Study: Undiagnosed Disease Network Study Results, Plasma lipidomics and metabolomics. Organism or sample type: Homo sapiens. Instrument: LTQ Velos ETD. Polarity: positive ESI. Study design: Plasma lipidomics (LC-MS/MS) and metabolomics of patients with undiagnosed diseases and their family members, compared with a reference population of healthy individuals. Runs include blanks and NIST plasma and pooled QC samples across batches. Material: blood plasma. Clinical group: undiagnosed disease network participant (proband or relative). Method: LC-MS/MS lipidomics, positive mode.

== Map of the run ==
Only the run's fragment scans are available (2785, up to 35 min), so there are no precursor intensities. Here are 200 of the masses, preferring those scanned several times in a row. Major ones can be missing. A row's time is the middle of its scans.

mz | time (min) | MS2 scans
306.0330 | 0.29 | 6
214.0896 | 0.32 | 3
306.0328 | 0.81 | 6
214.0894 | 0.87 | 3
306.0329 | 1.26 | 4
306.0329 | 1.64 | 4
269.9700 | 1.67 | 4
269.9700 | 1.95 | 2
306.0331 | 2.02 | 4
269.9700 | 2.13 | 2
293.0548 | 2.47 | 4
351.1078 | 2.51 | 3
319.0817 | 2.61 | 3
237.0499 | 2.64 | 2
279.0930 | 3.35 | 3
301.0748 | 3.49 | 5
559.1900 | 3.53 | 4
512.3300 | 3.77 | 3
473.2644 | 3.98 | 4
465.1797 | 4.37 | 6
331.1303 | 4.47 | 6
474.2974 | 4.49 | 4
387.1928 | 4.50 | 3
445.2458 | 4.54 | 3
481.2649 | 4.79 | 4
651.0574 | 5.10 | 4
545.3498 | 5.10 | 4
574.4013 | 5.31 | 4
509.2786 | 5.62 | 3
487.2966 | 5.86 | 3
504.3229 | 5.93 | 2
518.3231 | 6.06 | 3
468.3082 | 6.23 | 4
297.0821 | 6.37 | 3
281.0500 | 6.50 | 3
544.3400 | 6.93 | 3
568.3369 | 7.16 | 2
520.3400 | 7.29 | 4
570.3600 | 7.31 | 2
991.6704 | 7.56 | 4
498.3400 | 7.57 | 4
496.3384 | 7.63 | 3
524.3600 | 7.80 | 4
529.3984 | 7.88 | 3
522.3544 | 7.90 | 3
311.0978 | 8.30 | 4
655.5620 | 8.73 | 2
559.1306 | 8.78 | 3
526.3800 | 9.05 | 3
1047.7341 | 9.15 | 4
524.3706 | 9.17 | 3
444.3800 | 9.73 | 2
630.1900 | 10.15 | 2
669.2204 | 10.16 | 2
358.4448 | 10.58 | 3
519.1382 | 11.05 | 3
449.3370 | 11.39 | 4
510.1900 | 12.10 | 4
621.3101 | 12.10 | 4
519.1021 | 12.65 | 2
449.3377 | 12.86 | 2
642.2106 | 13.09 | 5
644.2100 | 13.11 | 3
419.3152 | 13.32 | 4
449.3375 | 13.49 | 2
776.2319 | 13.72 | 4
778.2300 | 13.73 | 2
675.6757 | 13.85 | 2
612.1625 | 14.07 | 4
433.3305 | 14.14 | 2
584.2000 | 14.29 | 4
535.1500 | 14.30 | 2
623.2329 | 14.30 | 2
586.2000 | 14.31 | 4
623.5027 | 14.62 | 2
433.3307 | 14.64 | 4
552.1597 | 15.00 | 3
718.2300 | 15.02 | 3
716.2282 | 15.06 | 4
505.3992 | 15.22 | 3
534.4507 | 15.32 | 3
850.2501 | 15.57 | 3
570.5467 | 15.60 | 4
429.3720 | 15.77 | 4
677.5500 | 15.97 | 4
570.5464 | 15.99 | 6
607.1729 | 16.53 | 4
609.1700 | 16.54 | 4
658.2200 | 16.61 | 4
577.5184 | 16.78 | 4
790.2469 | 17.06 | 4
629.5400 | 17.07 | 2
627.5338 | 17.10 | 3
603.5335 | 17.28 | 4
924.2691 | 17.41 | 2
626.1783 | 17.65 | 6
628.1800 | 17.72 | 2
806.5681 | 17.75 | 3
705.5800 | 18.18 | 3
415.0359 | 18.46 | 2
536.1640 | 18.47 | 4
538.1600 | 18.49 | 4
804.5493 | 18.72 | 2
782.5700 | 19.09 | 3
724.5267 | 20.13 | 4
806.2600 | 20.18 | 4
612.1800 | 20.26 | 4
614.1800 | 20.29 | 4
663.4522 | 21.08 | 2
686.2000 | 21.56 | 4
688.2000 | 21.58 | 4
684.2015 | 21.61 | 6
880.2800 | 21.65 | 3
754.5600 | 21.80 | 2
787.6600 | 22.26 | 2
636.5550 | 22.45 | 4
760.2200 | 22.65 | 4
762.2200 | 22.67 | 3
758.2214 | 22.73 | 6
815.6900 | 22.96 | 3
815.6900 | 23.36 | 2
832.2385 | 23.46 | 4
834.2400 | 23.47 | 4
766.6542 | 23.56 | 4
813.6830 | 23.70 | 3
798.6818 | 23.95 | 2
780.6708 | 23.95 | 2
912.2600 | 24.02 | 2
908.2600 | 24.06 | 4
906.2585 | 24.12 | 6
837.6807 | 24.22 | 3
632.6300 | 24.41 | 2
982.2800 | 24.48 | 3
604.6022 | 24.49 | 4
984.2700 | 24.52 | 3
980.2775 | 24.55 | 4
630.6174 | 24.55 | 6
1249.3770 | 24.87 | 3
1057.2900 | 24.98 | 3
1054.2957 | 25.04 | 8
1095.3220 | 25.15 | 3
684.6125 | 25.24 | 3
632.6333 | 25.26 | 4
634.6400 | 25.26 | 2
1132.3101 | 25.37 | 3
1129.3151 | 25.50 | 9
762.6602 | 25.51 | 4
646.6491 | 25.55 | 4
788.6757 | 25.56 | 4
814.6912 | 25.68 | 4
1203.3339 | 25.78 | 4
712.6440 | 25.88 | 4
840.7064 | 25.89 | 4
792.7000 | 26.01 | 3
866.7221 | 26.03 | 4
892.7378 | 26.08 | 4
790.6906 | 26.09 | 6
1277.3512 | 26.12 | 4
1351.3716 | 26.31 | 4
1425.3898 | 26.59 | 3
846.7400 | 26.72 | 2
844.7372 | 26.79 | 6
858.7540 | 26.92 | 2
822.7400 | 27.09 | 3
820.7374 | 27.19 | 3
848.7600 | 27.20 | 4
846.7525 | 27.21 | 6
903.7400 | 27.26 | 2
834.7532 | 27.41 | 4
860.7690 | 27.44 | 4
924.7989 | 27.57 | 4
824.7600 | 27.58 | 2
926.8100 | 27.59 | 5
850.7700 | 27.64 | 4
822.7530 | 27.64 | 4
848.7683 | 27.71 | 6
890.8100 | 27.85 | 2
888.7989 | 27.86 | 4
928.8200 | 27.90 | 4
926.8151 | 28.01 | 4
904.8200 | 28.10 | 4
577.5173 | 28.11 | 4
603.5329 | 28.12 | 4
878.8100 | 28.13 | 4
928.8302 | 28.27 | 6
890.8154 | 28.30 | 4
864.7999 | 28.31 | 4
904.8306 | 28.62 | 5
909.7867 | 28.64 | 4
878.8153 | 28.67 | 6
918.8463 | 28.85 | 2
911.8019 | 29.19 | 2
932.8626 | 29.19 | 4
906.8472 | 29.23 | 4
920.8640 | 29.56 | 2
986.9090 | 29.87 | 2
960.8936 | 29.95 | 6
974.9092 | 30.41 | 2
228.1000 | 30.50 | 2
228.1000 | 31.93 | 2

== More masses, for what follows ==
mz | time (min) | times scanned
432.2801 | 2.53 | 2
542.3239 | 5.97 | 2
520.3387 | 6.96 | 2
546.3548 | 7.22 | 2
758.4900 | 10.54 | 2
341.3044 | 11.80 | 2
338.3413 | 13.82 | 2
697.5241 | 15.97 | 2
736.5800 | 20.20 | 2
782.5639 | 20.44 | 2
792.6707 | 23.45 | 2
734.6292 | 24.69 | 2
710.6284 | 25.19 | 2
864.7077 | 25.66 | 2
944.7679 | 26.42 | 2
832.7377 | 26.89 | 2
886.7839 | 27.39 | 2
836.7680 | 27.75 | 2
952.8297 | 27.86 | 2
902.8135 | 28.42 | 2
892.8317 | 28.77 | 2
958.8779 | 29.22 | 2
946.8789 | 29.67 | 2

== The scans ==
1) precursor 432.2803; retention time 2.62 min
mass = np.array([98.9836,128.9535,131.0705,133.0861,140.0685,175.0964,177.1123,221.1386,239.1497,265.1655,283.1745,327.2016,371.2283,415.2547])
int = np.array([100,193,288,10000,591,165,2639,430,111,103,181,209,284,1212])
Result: Nonaethylene glycol, OCCOCCOCCOCCOCCOCCOCCOCCOCCO; C18H38O10, [M+NH4]+. No standard was run. Confidence 0.92.
Chance of each structure for C18H38O10 [M+NH4]+:
  Nonaethylene glycol, OCCOCCOCCOCCOCCOCCOCCOCCOCCO (0.92)
  none of these (0.08)
Peaks:
  415.2547: C18H39O10+ (loss of NH3)
  221.1386: C10H21O5+ (piece *CCOCCOCCOCCOCCO)
  177.1123: C8H17O4+ (piece *CCOCCOCCOCCO)
  133.0861: C6H13O3+ (piece *CCOCCOCCO)

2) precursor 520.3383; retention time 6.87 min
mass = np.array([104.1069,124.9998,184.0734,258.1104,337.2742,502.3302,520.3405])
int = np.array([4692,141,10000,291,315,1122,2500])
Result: Level 3: LPC 18:2 | C26H50NO7P | [M+H]+.
Peaks:
  520.3405: C26H51NO7P+ precursor
  502.3302: C26H49NO6P+ (loss of H2O)
  184.0734: C5H15NO4P+
  104.1069: C5H14NO+

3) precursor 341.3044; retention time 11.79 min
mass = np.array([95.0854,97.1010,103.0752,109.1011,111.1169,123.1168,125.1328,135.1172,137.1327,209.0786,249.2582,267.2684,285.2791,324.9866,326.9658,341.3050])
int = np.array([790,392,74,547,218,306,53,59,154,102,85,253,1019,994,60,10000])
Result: Likely the lipid MG 18:0 (C21H42O4, [M+H-H2O]+). Confidence 0.82.
Peaks:
  341.3050: C21H41O3+ precursor
  285.2791: C18H37O2+ (loss of C3H4O)
  267.2684: C18H35O+ (loss of C3H6O2)
  249.2582: C18H33+ (loss of C3H8O3)
  137.1327: C10H17+
  135.1172: C10H15+
  125.1328: C9H17+
  123.1168: C9H15+
  111.1169: C8H15+
  109.1011: C8H13+
  103.0752: C5H11O2+
  97.1010: C7H13+
  95.0854: C7H11+

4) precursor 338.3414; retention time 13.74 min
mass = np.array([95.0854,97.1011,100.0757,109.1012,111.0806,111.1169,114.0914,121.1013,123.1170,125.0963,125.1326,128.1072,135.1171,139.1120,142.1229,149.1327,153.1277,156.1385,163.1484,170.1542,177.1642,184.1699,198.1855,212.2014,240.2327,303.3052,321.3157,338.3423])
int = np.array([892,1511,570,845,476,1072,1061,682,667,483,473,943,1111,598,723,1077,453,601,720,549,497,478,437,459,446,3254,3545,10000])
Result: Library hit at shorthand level: FA 22:1 amide | C22H43NO | [M+H]+.
Peaks:
  338.3423: C22H44NO+ precursor
  321.3157: C22H41O+ (loss of NH3)
  303.3052: C22H39+ (loss of H2O + NH3)
  240.2327: C15H30NO+ (loss of C7H14)
  212.2014: C13H26NO+ (loss of C9H18)
  198.1855: C12H24NO+ (loss of C10H20)
  184.1699: C11H22NO+ (loss of C11H22)
  177.1642: C13H21+
  170.1542: C10H20NO+ (loss of C12H24)
  163.1484: C12H19+
  156.1385: C9H18NO+ (loss of C13H26)
  153.1277: C10H17O+ (loss of C12H27N)
  149.1327: C11H17+
  142.1229: C8H16NO+ (loss of C14H28)
  139.1120: C9H15O+ (loss of C13H29N)
  135.1171: C10H15+
  128.1072: C7H14NO+
  125.1326: C9H17+
  123.1170: C9H15+
  121.1013: C9H13+
  114.0914: C6H12NO+
  111.1169: C8H15+
  109.1012: C8H13+
  97.1011: C7H13+

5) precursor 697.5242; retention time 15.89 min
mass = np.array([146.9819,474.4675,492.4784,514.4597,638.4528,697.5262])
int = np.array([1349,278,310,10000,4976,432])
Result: Lipid SM 32:1;O2 (C37H75N2O6P, [M+Na]+); chains and positions are not fixed. Confidence 0.97.
Peaks:
  697.5262: C37H75N2NaO6P+ precursor
  638.4528: C34H66NNaO6P+ (loss of C3H9N)
  146.9819: C2H5NaO4P+

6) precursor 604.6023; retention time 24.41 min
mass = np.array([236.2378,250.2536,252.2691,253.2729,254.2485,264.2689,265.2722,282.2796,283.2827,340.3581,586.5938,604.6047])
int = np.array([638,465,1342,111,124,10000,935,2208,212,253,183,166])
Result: Level 3: Cer 18:1;O2/22:0 | C40H79NO3 | [M+H-H2O]+. Double-bond positions are not determined.
Peaks:
  604.6047: C40H78NO2+ precursor
  282.2796: C18H36NO+
  264.2689: C18H34N+
  252.2691: C17H34N+
  250.2536: C17H32N+
  236.2378: C16H30N+

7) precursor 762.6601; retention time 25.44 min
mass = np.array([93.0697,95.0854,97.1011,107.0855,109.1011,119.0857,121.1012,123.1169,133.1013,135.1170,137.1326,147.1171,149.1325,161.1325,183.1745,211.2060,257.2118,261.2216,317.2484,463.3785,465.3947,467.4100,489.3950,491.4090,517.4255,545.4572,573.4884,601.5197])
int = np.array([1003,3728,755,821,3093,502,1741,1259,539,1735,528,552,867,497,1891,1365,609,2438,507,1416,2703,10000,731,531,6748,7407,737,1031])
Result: triacylglycerol; TG 44:3; C47H84O6; [M+NH4]+. Sum composition; the individual chains are not resolved.
Peaks:
  601.5197: C39H69O4+ (loss of C8H19NO2)
  573.4884: C37H65O4+ (loss of C10H23NO2)
  545.4572: C35H61O4+
  517.4255: C33H57O4+
  491.4090: C31H55O4+
  489.3950: C31H53O4+
  467.4100: C29H55O4+
  465.3947: C29H53O4+
  463.3785: C29H51O4+
  317.2484: C21H33O2+
  261.2216: C18H29O+
  257.2118: C15H29O3+
  211.2060: C14H27O+
  183.1745: C12H23O+
  161.1325: C12H17+
  149.1325: C11H17+
  147.1171: C11H15+
  137.1326: C10H17+
  135.1170: C10H15+
  133.1013: C10H13+
  123.1169: C9H15+
  121.1012: C9H13+
  119.0857: C9H11+
  109.1011: C8H13+
  107.0855: C8H11+
  97.1011: C7H13+
  95.0854: C7H11+
  93.0697: C7H9+

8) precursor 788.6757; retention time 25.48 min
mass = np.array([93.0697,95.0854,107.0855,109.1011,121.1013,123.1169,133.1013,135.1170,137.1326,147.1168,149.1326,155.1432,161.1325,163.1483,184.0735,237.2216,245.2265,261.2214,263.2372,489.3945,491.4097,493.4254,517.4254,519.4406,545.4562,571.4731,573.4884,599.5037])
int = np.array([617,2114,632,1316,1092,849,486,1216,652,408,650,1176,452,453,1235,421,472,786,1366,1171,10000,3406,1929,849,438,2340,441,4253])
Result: [M+NH4]+ of TG 46:4, C49H86O6 (rule-based lipid annotation).
Peaks:
  599.5037: C39H67O4+ (loss of C10H23NO2)
  573.4884: C37H65O4+
  571.4731: C37H63O4+
  545.4562: C35H61O4+
  519.4406: C33H59O4+
  517.4254: C33H57O4+
  493.4254: C31H57O4+
  491.4097: C31H55O4+
  489.3945: C31H53O4+
  263.2372: C18H31O+
  261.2214: C18H29O+
  245.2265: C18H29+
  237.2216: C16H29O+
  163.1483: C12H19+
  161.1325: C12H17+
  155.1432: C10H19O+
  149.1326: C11H17+
  147.1168: C11H15+
  137.1326: C10H17+
  135.1170: C10H15+
  133.1013: C10H13+
  123.1169: C9H15+
  121.1013: C9H13+
  109.1011: C8H13+
  107.0855: C8H11+
  95.0854: C7H11+
  93.0697: C7H9+

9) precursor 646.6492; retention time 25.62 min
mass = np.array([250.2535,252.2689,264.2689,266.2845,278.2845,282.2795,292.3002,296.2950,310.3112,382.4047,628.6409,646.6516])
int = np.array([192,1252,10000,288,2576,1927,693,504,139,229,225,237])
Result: ceramide; Cer 18:1;O2/25:0; C43H85NO3; [M+H-H2O]+.
Peaks:
  646.6516: C43H84NO2+ precursor
  296.2950: C19H38NO+
  292.3002: C20H38N+
  282.2795: C18H36NO+
  278.2845: C19H36N+
  264.2689: C18H34N+
  252.2689: C17H34N+

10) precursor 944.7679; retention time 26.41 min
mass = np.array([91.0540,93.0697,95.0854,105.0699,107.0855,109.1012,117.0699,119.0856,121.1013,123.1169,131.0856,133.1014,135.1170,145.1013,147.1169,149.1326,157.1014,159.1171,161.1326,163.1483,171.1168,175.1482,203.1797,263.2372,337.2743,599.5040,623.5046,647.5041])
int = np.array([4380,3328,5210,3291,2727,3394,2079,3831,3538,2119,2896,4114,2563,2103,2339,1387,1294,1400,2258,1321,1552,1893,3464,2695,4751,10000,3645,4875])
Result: [M+NH4]+ of TG 58:10, C61H98O6 (rule-based lipid annotation).
Peaks:
  647.5041: C43H67O4+
  623.5046: C41H67O4+
  599.5040: C39H67O4+
  337.2743: C21H37O3+
  263.2372: C18H31O+
  203.1797: C15H23+
  175.1482: C13H19+
  171.1168: C13H15+
  163.1483: C12H19+
  161.1326: C12H17+
  159.1171: C12H15+
  157.1014: C12H13+
  149.1326: C11H17+
  147.1169: C11H15+
  145.1013: C11H13+
  135.1170: C10H15+
  133.1014: C10H13+
  131.0856: C10H11+
  123.1169: C9H15+
  121.1013: C9H13+
  119.0856: C9H11+
  117.0699: C9H9+
  109.1012: C8H13+
  107.0855: C8H11+
  105.0699: C8H9+
  95.0854: C7H11+
  93.0697: C7H9+
  91.0540: C7H7+

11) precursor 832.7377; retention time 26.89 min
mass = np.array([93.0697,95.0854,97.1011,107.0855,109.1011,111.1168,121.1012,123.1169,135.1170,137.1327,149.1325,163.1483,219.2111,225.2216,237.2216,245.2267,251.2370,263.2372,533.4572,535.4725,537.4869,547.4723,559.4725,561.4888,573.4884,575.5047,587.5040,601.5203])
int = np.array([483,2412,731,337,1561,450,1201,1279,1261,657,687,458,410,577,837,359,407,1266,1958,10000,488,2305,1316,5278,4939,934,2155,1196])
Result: [M+NH4]+ of TG 49:3, C52H94O6 (rule-based lipid annotation).
Peaks:
  601.5203: C39H69O4+
  587.5040: C38H67O4+
  575.5047: C37H67O4+
  573.4884: C37H65O4+
  561.4888: C36H65O4+
  559.4725: C36H63O4+
  547.4723: C35H63O4+
  537.4869: C34H65O4+
  535.4725: C34H63O4+
  533.4572: C34H61O4+
  263.2372: C18H31O+
  251.2370: C17H31O+
  237.2216: C16H29O+
  225.2216: C15H29O+
  219.2111: C16H27+
  163.1483: C12H19+
  149.1325: C11H17+
  137.1327: C10H17+
  135.1170: C10H15+
  123.1169: C9H15+
  121.1012: C9H13+
  111.1168: C8H15+
  109.1011: C8H13+
  97.1011: C7H13+
  95.0854: C7H11+
  93.0697: C7H9+

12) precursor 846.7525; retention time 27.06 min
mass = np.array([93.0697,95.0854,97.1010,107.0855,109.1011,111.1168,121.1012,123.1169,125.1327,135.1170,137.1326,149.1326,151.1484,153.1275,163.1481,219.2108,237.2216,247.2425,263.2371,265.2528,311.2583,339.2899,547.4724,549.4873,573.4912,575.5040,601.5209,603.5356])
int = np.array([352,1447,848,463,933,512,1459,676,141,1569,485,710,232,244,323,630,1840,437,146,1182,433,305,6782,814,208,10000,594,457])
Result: [M+NH4]+ of TG 50:3, C53H96O6 (rule-based lipid annotation). Only the total of carbons and double bonds is known.
Peaks:
  603.5356: C39H71O4+
  601.5209: C39H69O4+
  575.5040: C37H67O4+
  549.4873: C35H65O4+
  547.4724: C35H63O4+
  311.2583: C19H35O3+
  265.2528: C18H33O+
  247.2425: C18H31+
  237.2216: C16H29O+
  219.2108: C16H27+
  149.1326: C11H17+
  137.1326: C10H17+
  135.1170: C10H15+
  123.1169: C9H15+
  121.1012: C9H13+
  111.1168: C8H15+
  109.1011: C8H13+
  107.0855: C8H11+
  97.1010: C7H13+
  95.0854: C7H11+

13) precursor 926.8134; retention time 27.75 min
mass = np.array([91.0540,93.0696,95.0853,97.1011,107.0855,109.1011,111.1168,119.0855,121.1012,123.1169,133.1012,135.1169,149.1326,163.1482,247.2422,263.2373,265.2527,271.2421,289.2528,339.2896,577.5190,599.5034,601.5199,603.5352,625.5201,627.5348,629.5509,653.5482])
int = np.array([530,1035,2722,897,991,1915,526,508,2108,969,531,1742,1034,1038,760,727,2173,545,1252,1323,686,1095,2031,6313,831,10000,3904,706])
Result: triacylglycerol; TG 56:5; C59H104O6; [M+NH4]+.
Peaks:
  653.5482: C43H73O4+
  629.5509: C41H73O4+
  627.5348: C41H71O4+
  625.5201: C41H69O4+
  603.5352: C39H71O4+
  601.5199: C39H69O4+
  599.5034: C39H67O4+
  577.5190: C37H69O4+
  339.2896: C21H39O3+
  289.2528: C20H33O+
  271.2421: C20H31+
  265.2527: C18H33O+
  263.2373: C18H31O+
  247.2422: C18H31+
  163.1482: C12H19+
  149.1326: C11H17+
  135.1169: C10H15+
  133.1012: C10H13+
  123.1169: C9H15+
  121.1012: C9H13+
  119.0855: C9H11+
  111.1168: C8H15+
  109.1011: C8H13+
  107.0855: C8H11+
  97.1011: C7H13+
  95.0853: C7H11+
  93.0696: C7H9+
  91.0540: C7H7+

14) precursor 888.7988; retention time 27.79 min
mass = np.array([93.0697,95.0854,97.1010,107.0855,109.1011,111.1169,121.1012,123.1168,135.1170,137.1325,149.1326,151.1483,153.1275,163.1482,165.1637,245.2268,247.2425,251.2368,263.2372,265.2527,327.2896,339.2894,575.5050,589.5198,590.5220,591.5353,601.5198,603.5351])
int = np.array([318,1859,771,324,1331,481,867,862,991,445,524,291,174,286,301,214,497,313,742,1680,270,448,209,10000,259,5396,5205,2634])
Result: [M+NH4]+ of TG 53:3, C56H102O6 (rule-based lipid annotation).
Peaks:
  603.5351: C39H71O4+
  601.5198: C39H69O4+
  591.5353: C38H71O4+
  589.5198: C38H69O4+
  339.2894: C21H39O3+
  265.2527: C18H33O+
  263.2372: C18H31O+
  247.2425: C18H31+
  149.1326: C11H17+
  137.1325: C10H17+
  135.1170: C10H15+
  123.1168: C9H15+
  121.1012: C9H13+
  111.1169: C8H15+
  109.1011: C8H13+
  97.1010: C7H13+
  95.0854: C7H11+

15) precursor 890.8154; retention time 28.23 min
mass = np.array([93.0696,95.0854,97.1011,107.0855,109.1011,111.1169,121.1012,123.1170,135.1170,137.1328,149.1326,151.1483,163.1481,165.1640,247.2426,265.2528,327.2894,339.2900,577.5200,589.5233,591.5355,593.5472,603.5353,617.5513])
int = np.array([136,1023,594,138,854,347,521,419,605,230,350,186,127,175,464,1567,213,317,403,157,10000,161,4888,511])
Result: [M+NH4]+ of TG 53:2, C56H104O6 (rule-based lipid annotation). Sum composition; the individual chains are not resolved.
Peaks:
  617.5513: C40H73O4+
  603.5353: C39H71O4+
  591.5355: C38H71O4+
  577.5200: C37H69O4+
  265.2528: C18H33O+
  247.2426: C18H31+
  135.1170: C10H15+
  123.1170: C9H15+
  121.1012: C9H13+
  109.1011: C8H13+
  97.1011: C7H13+
  95.0854: C7H11+

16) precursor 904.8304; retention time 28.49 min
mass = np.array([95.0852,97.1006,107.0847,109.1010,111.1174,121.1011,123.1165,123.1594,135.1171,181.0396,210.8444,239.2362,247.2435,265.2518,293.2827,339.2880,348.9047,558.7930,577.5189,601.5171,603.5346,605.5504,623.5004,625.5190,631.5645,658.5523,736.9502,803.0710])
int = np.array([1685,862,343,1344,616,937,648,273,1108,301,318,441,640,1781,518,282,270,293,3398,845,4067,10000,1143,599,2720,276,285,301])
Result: Level 3: TG 54:2 | C57H106O6 | [M+NH4]+. Only the total of carbons and double bonds is known.
Peaks:
  631.5645: C41H75O4+
  605.5504: C39H73O4+
  603.5346: C39H71O4+
  577.5189: C37H69O4+
  293.2827: C20H37O+
  265.2518: C18H33O+
  239.2362: C16H31O+
  135.1171: C10H15+
  123.1165: C9H15+
  121.1011: C9H13+
  111.1174: C8H15+
  109.1010: C8H13+
  97.1006: C7H13+
  95.0852: C7H11+

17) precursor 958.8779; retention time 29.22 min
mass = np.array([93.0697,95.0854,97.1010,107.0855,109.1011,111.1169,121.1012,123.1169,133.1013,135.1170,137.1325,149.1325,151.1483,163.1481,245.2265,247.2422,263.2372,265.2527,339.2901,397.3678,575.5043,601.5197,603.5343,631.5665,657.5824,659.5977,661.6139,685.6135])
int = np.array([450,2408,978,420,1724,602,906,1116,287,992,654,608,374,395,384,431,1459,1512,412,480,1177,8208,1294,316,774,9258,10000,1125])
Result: Lipid: TG 58:3 (C61H112O6, [M+NH4]+).
Peaks:
  685.6135: C45H81O4+
  661.6139: C43H81O4+
  659.5977: C43H79O4+
  657.5824: C43H77O4+
  603.5343: C39H71O4+
  601.5197: C39H69O4+
  575.5043: C37H67O4+
  397.3678: C25H49O3+
  339.2901: C21H39O3+
  265.2527: C18H33O+
  263.2372: C18H31O+
  247.2422: C18H31+
  149.1325: C11H17+
  137.1325: C10H17+
  135.1170: C10H15+
  123.1169: C9H15+
  121.1012: C9H13+
  111.1169: C8H15+
  109.1011: C8H13+
  107.0855: C8H11+
  97.1010: C7H13+
  95.0854: C7H11+
  93.0697: C7H9+

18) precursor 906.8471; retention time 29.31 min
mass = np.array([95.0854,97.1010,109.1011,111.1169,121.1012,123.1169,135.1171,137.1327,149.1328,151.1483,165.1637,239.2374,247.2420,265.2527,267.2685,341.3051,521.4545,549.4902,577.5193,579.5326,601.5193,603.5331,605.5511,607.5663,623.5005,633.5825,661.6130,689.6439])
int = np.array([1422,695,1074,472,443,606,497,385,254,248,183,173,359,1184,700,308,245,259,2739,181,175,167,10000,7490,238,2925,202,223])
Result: [M+NH4]+ of TG 54:1, C57H108O6 (rule-based lipid annotation).
Peaks:
  633.5825: C41H77O4+
  607.5663: C39H75O4+
  605.5511: C39H73O4+
  577.5193: C37H69O4+
  267.2685: C18H35O+
  265.2527: C18H33O+
  135.1171: C10H15+
  123.1169: C9H15+
  121.1012: C9H13+
  111.1169: C8H15+
  109.1011: C8H13+
  97.1010: C7H13+
  95.0854: C7H11+

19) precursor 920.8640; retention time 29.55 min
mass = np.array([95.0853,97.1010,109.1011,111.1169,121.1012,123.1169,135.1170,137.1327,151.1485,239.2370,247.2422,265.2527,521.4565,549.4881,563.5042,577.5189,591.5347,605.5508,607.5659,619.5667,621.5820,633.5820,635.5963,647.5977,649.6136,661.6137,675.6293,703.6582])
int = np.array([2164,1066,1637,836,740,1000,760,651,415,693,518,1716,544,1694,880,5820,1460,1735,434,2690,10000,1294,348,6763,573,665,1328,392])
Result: triacylglycerol; TG 55:1; C58H110O6; [M+NH4]+. Sum composition; the individual chains are not resolved.
Peaks:
  675.6293: C44H83O4+
  661.6137: C43H81O4+
  649.6136: C42H81O4+
  647.5977: C42H79O4+
  633.5820: C41H77O4+
  621.5820: C40H77O4+
  619.5667: C40H75O4+
  607.5659: C39H75O4+
  605.5508: C39H73O4+
  591.5347: C38H71O4+
  577.5189: C37H69O4+
  563.5042: C36H67O4+
  549.4881: C35H65O4+
  521.4565: C33H61O4+
  265.2527: C18H33O+
  247.2422: C18H31+
  239.2370: C16H31O+
  151.1485: C11H19+
  137.1327: C10H17+
  135.1170: C10H15+
  123.1169: C9H15+
  121.1012: C9H13+
  111.1169: C8H15+
  109.1011: C8H13+
  97.1010: C7H13+
  95.0853: C7H11+

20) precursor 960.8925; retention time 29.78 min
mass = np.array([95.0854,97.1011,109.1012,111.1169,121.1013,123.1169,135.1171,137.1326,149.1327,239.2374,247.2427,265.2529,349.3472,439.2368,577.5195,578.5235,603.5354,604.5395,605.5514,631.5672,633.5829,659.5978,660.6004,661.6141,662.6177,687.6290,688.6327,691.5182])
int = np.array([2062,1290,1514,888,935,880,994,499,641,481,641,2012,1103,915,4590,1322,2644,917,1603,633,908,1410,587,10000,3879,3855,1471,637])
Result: Level 3: TG 58:2 | C61H114O6 | [M+NH4]+.
Peaks:
  687.6290: C45H83O4+
  661.6141: C43H81O4+
  659.5978: C43H79O4+
  633.5829: C41H77O4+
  631.5672: C41H75O4+
  605.5514: C39H73O4+
  603.5354: C39H71O4+
  577.5195: C37H69O4+
  349.3472: C24H45O+
  265.2529: C18H33O+
  247.2427: C18H31+
  239.2374: C16H31O+
  149.1327: C11H17+
  137.1326: C10H17+
  135.1171: C10H15+
  123.1169: C9H15+
  121.1013: C9H13+
  111.1169: C8H15+
  109.1012: C8H13+
  97.1011: C7H13+
  95.0854: C7H11+

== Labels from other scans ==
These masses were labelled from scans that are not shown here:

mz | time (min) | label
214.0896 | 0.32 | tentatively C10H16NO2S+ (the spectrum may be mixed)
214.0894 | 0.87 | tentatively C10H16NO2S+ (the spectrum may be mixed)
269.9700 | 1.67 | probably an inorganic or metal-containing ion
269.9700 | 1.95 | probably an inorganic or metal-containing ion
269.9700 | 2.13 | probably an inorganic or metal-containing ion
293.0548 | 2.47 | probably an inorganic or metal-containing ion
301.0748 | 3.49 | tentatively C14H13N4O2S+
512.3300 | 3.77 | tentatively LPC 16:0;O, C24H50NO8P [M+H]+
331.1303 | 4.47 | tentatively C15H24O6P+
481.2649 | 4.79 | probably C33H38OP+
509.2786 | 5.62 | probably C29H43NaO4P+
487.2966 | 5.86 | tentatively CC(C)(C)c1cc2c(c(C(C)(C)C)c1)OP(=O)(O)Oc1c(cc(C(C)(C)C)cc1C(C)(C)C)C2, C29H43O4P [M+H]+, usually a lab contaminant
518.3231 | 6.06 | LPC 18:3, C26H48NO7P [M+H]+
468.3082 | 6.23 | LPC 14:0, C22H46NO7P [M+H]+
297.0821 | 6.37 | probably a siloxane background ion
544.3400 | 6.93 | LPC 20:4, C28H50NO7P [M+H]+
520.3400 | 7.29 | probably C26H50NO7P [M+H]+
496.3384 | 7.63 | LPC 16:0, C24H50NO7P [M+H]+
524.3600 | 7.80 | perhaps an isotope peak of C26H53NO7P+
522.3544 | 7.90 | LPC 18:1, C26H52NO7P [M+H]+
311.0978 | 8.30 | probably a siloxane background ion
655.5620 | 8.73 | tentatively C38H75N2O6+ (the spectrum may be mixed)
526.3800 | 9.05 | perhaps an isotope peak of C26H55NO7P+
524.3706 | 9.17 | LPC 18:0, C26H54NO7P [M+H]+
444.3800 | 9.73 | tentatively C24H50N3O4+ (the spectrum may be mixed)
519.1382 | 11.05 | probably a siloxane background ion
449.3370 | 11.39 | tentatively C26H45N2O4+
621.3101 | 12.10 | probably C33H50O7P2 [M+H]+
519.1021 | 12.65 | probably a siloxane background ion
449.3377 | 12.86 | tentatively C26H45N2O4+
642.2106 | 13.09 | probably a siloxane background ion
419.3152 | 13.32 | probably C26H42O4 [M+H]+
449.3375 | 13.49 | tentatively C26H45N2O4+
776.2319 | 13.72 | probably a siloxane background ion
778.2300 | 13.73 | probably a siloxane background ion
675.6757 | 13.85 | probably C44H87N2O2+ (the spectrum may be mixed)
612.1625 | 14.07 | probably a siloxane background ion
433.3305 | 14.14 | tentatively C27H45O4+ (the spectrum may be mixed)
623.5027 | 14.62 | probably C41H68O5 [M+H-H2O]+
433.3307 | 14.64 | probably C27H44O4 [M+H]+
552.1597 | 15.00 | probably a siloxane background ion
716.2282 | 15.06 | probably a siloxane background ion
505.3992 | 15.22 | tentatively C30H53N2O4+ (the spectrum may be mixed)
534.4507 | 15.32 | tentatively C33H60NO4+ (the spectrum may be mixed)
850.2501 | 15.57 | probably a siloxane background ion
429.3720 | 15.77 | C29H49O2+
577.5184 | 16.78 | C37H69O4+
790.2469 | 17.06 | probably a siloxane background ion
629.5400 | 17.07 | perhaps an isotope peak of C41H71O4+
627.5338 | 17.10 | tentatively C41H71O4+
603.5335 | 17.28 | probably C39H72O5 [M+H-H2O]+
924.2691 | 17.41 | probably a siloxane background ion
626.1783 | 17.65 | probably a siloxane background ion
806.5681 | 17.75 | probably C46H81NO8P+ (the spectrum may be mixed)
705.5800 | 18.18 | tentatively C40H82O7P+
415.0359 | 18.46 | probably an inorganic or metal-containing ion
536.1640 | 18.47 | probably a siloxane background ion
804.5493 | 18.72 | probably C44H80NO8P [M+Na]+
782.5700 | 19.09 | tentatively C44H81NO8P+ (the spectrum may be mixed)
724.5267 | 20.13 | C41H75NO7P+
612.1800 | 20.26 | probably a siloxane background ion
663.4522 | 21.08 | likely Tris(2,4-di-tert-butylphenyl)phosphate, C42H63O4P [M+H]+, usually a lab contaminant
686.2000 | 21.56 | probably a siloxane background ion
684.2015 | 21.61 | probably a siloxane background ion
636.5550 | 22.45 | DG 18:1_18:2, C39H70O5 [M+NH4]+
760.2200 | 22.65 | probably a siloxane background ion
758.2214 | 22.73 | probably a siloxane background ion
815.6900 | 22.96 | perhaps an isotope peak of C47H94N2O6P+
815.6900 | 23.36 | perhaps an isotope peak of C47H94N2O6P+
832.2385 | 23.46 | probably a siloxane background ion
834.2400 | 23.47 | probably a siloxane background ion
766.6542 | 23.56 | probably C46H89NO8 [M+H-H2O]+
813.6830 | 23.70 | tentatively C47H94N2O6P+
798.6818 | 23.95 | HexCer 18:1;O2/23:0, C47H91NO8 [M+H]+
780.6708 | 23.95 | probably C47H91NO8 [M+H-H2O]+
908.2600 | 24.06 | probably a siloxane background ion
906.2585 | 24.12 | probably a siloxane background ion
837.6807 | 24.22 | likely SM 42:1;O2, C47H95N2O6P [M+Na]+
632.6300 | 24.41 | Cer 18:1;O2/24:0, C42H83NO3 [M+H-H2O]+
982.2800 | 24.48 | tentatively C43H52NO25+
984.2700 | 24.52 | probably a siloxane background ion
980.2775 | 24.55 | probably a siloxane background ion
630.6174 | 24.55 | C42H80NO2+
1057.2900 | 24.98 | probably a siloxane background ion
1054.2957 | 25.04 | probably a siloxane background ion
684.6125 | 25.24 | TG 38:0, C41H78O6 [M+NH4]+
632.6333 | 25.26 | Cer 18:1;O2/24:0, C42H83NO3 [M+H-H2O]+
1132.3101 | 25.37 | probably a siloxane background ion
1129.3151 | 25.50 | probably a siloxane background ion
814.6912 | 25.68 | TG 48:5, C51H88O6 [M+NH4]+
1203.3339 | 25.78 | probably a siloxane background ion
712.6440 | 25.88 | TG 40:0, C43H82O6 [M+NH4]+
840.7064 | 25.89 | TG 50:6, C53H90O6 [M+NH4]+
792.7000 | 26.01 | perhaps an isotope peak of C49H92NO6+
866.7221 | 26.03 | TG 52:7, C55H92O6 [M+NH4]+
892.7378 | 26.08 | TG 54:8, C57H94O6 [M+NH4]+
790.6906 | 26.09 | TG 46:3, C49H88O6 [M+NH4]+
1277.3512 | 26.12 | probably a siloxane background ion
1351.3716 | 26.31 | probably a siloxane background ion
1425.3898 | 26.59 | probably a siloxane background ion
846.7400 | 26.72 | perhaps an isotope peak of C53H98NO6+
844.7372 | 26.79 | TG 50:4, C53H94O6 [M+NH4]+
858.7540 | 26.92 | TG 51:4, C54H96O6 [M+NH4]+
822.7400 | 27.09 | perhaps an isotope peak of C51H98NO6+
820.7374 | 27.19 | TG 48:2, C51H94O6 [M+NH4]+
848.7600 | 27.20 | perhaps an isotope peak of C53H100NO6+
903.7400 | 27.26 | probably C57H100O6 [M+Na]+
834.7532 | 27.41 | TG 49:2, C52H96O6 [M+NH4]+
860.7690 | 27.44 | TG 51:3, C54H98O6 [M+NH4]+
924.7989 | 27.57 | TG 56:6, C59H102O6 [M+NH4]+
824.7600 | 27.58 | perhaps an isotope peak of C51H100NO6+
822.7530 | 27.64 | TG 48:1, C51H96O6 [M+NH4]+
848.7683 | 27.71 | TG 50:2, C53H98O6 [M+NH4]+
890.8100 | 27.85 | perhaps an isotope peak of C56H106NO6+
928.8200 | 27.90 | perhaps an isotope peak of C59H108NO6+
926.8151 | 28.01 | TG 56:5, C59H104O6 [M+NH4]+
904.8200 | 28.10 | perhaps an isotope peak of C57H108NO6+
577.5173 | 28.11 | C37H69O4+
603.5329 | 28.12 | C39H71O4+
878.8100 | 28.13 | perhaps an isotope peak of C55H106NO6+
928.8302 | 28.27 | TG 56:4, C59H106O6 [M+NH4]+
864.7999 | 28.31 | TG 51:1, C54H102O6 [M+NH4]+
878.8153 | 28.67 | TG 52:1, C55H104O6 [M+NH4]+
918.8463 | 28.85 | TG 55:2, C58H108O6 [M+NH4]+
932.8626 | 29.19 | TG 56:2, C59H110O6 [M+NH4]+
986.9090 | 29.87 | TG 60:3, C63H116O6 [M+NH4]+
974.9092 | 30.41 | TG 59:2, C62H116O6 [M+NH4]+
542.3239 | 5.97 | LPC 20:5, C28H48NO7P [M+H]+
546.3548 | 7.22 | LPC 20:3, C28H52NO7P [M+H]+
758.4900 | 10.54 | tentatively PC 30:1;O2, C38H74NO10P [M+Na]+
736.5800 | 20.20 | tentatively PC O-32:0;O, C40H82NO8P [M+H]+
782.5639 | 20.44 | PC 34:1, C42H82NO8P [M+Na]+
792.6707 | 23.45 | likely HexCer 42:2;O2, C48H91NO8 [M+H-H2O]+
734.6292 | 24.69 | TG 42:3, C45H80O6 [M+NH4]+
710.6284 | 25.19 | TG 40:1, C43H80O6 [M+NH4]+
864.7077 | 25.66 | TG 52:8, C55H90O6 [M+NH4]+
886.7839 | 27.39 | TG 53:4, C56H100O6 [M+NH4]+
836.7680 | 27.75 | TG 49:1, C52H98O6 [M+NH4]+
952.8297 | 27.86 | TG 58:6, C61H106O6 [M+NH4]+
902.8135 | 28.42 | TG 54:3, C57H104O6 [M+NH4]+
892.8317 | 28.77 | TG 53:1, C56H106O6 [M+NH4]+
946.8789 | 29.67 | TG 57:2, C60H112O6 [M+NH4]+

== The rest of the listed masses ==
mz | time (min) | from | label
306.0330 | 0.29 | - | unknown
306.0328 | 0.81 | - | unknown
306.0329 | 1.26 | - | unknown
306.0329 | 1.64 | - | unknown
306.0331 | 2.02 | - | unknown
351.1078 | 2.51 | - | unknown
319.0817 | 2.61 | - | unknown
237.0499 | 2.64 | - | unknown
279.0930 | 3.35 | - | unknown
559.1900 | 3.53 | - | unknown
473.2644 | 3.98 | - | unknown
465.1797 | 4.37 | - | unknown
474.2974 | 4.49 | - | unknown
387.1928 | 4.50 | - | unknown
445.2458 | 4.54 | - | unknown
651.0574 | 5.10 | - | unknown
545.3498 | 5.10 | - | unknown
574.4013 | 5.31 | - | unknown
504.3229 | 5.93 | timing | probably [M+NH4]+ of the molecule that gives 487.2966 (C29H43O4P), usually a lab contaminant
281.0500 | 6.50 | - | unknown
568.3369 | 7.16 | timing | probably [M+Na]+ of the molecule that gives 546.3548 (LPC 20:3)
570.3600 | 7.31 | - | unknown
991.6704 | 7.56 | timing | probably [2M+H]+ of the molecule that gives 496.3384 (LPC 16:0)
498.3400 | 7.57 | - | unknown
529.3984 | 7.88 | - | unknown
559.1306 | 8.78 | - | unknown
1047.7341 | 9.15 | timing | probably [2M+H]+ of the molecule that gives 524.3706 (LPC 18:0)
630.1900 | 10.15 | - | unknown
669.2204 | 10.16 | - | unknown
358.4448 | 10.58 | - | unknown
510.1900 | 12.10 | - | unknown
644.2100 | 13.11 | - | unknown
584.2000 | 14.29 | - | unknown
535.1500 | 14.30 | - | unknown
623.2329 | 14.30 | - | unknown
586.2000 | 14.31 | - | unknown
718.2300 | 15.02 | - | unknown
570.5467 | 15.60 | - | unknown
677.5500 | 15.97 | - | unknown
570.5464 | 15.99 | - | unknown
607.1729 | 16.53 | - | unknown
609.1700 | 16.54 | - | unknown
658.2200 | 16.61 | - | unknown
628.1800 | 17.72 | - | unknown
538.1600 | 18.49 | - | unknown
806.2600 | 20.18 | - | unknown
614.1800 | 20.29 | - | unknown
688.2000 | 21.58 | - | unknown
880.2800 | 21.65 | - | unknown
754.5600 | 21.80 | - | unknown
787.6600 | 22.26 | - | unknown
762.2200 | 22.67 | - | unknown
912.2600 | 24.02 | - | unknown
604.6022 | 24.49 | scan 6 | Cer 18:1;O2/22:0, C40H79NO3 [M+H-H2O]+
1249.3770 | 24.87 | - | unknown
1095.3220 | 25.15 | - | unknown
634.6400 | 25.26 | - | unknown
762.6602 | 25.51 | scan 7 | TG 44:3, C47H84O6 [M+NH4]+
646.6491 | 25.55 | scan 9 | Cer 18:1;O2/25:0, C43H85NO3 [M+H-H2O]+
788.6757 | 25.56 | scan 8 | TG 46:4, C49H86O6 [M+NH4]+
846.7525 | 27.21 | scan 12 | TG 50:3, C53H96O6 [M+NH4]+
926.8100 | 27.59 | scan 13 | TG 56:5, C59H104O6 [M+NH4]+
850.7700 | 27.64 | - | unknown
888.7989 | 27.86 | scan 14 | TG 53:3, C56H102O6 [M+NH4]+
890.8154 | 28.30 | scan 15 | TG 53:2, C56H104O6 [M+NH4]+
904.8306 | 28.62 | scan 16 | TG 54:2, C57H106O6 [M+NH4]+
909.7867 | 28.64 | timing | probably [M+Na]+ of the molecule that gives 904.8306 (TG 54:2)
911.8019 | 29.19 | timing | probably [M+Na]+ of the molecule that gives 906.8472 (TG 54:1)
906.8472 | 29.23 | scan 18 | TG 54:1, C57H108O6 [M+NH4]+
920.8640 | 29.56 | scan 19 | TG 55:1, C58H110O6 [M+NH4]+
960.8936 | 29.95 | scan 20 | TG 58:2, C61H114O6 [M+NH4]+
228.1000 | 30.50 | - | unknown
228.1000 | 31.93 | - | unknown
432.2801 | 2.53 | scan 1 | Nonaethylene glycol, C18H38O10 [M+NH4]+, usually a lab contaminant
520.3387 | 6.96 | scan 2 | LPC 18:2, C26H50NO7P [M+H]+
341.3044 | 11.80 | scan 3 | likely MG 18:0, C21H42O4 [M+H-H2O]+
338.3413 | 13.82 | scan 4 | putatively FA 22:1 amide, C22H43NO [M+H]+, usually a lab contaminant
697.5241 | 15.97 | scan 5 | SM 32:1;O2, C37H75N2O6P [M+Na]+
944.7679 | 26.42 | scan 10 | TG 58:10, C61H98O6 [M+NH4]+
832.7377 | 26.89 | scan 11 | TG 49:3, C52H94O6 [M+NH4]+
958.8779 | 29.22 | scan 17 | TG 58:3, C61H112O6 [M+NH4]+

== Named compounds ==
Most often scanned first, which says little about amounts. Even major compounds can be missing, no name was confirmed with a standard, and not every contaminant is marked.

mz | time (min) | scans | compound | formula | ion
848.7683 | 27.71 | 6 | TG 50:2 | C53H98O6 | [M+NH4]+
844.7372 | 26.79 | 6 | TG 50:4 | C53H94O6 | [M+NH4]+
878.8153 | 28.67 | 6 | TG 52:1 | C55H104O6 | [M+NH4]+
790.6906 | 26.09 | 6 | TG 46:3 | C49H88O6 | [M+NH4]+
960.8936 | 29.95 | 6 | TG 58:2 | C61H114O6 | [M+NH4]+
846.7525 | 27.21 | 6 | TG 50:3 | C53H96O6 | [M+NH4]+
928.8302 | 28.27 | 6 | TG 56:4 | C59H106O6 | [M+NH4]+
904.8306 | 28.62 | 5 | TG 54:2 | C57H106O6 | [M+NH4]+
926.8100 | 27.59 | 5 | TG 56:5 | C59H104O6 | [M+NH4]+
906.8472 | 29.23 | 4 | TG 54:1 | C57H108O6 | [M+NH4]+
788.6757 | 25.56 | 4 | TG 46:4 | C49H86O6 | [M+NH4]+
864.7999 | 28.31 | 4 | TG 51:1 | C54H102O6 | [M+NH4]+
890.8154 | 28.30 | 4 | TG 53:2 | C56H104O6 | [M+NH4]+
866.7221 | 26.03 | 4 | TG 52:7 | C55H92O6 | [M+NH4]+
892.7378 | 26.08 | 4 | TG 54:8 | C57H94O6 | [M+NH4]+
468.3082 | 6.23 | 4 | LPC 14:0 | C22H46NO7P | [M+H]+
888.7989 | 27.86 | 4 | TG 53:3 | C56H102O6 | [M+NH4]+
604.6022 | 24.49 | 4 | Cer 18:1;O2/22:0 | C40H79NO3 | [M+H-H2O]+
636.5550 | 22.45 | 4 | DG 18:1_18:2 | C39H70O5 | [M+NH4]+
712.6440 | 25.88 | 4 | TG 40:0 | C43H82O6 | [M+NH4]+
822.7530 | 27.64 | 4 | TG 48:1 | C51H96O6 | [M+NH4]+
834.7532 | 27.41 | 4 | TG 49:2 | C52H96O6 | [M+NH4]+
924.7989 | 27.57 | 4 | TG 56:6 | C59H102O6 | [M+NH4]+
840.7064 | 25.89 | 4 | TG 50:6 | C53H90O6 | [M+NH4]+
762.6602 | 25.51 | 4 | TG 44:3 | C47H84O6 | [M+NH4]+
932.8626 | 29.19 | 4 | TG 56:2 | C59H110O6 | [M+NH4]+
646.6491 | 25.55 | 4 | Cer 18:1;O2/25:0 | C43H85NO3 | [M+H-H2O]+
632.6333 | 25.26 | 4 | Cer 18:1;O2/24:0 | C42H83NO3 | [M+H-H2O]+
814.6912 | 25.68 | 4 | TG 48:5 | C51H88O6 | [M+NH4]+
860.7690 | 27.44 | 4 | TG 51:3 | C54H98O6 | [M+NH4]+
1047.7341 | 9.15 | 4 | LPC 18:0 | C26H54NO7P | probably [2M+H]+
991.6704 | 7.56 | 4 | LPC 16:0 | C24H50NO7P | probably [2M+H]+
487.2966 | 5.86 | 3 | tentatively CC(C)(C)c1cc2c(c(C(C)(C)C)c1)OP(=O)(O)Oc1c(cc(C(C)(C)C)cc1C(C)(C)C)C2, usually a lab contaminant | C29H43O4P | [M+H]+
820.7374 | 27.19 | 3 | TG 48:2 | C51H94O6 | [M+NH4]+
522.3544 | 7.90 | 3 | LPC 18:1 | C26H52NO7P | [M+H]+
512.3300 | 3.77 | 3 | tentatively LPC 16:0;O | C24H50NO8P | [M+H]+
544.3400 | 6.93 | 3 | LPC 20:4 | C28H50NO7P | [M+H]+
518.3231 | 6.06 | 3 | LPC 18:3 | C26H48NO7P | [M+H]+
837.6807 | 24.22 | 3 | likely SM 42:1;O2 | C47H95N2O6P | [M+Na]+
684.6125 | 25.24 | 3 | TG 38:0 | C41H78O6 | [M+NH4]+
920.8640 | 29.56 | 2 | TG 55:1 | C58H110O6 | [M+NH4]+
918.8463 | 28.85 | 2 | TG 55:2 | C58H108O6 | [M+NH4]+
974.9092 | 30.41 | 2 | TG 59:2 | C62H116O6 | [M+NH4]+
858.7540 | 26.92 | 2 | TG 51:4 | C54H96O6 | [M+NH4]+
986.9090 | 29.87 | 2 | TG 60:3 | C63H116O6 | [M+NH4]+
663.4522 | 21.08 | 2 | likely Tris(2,4-di-tert-butylphenyl)phosphate, usually a lab contaminant | C42H63O4P | [M+H]+
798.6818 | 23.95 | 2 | HexCer 18:1;O2/23:0 | C47H91NO8 | [M+H]+
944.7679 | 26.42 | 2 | TG 58:10 | C61H98O6 | [M+NH4]+
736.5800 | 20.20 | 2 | tentatively PC O-32:0;O | C40H82NO8P | [M+H]+
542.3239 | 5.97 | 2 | LPC 20:5 | C28H48NO7P | [M+H]+
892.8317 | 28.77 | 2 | TG 53:1 | C56H106O6 | [M+NH4]+
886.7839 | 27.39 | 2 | TG 53:4 | C56H100O6 | [M+NH4]+
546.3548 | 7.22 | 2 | LPC 20:3 | C28H52NO7P | [M+H]+
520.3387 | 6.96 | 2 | LPC 18:2 | C26H50NO7P | [M+H]+
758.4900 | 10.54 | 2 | tentatively PC 30:1;O2 | C38H74NO10P | [M+Na]+
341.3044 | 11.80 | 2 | likely MG 18:0 | C21H42O4 | [M+H-H2O]+
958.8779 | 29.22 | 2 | TG 58:3 | C61H112O6 | [M+NH4]+
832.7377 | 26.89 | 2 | TG 49:3 | C52H94O6 | [M+NH4]+
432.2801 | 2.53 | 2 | Nonaethylene glycol, usually a lab contaminant | C18H38O10 | [M+NH4]+
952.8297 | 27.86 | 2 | TG 58:6 | C61H106O6 | [M+NH4]+
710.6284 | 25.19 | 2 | TG 40:1 | C43H80O6 | [M+NH4]+
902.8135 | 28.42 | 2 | TG 54:3 | C57H104O6 | [M+NH4]+
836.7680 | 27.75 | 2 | TG 49:1 | C52H98O6 | [M+NH4]+
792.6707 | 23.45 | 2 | likely HexCer 42:2;O2 | C48H91NO8 | [M+H-H2O]+
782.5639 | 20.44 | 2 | PC 34:1 | C42H82NO8P | [M+Na]+
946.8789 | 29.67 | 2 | TG 57:2 | C60H112O6 | [M+NH4]+
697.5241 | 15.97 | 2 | SM 32:1;O2 | C37H75N2O6P | [M+Na]+
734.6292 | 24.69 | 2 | TG 42:3 | C45H80O6 | [M+NH4]+
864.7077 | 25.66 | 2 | TG 52:8 | C55H90O6 | [M+NH4]+
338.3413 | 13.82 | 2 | putatively FA 22:1 amide, usually a lab contaminant | C22H43NO | [M+H]+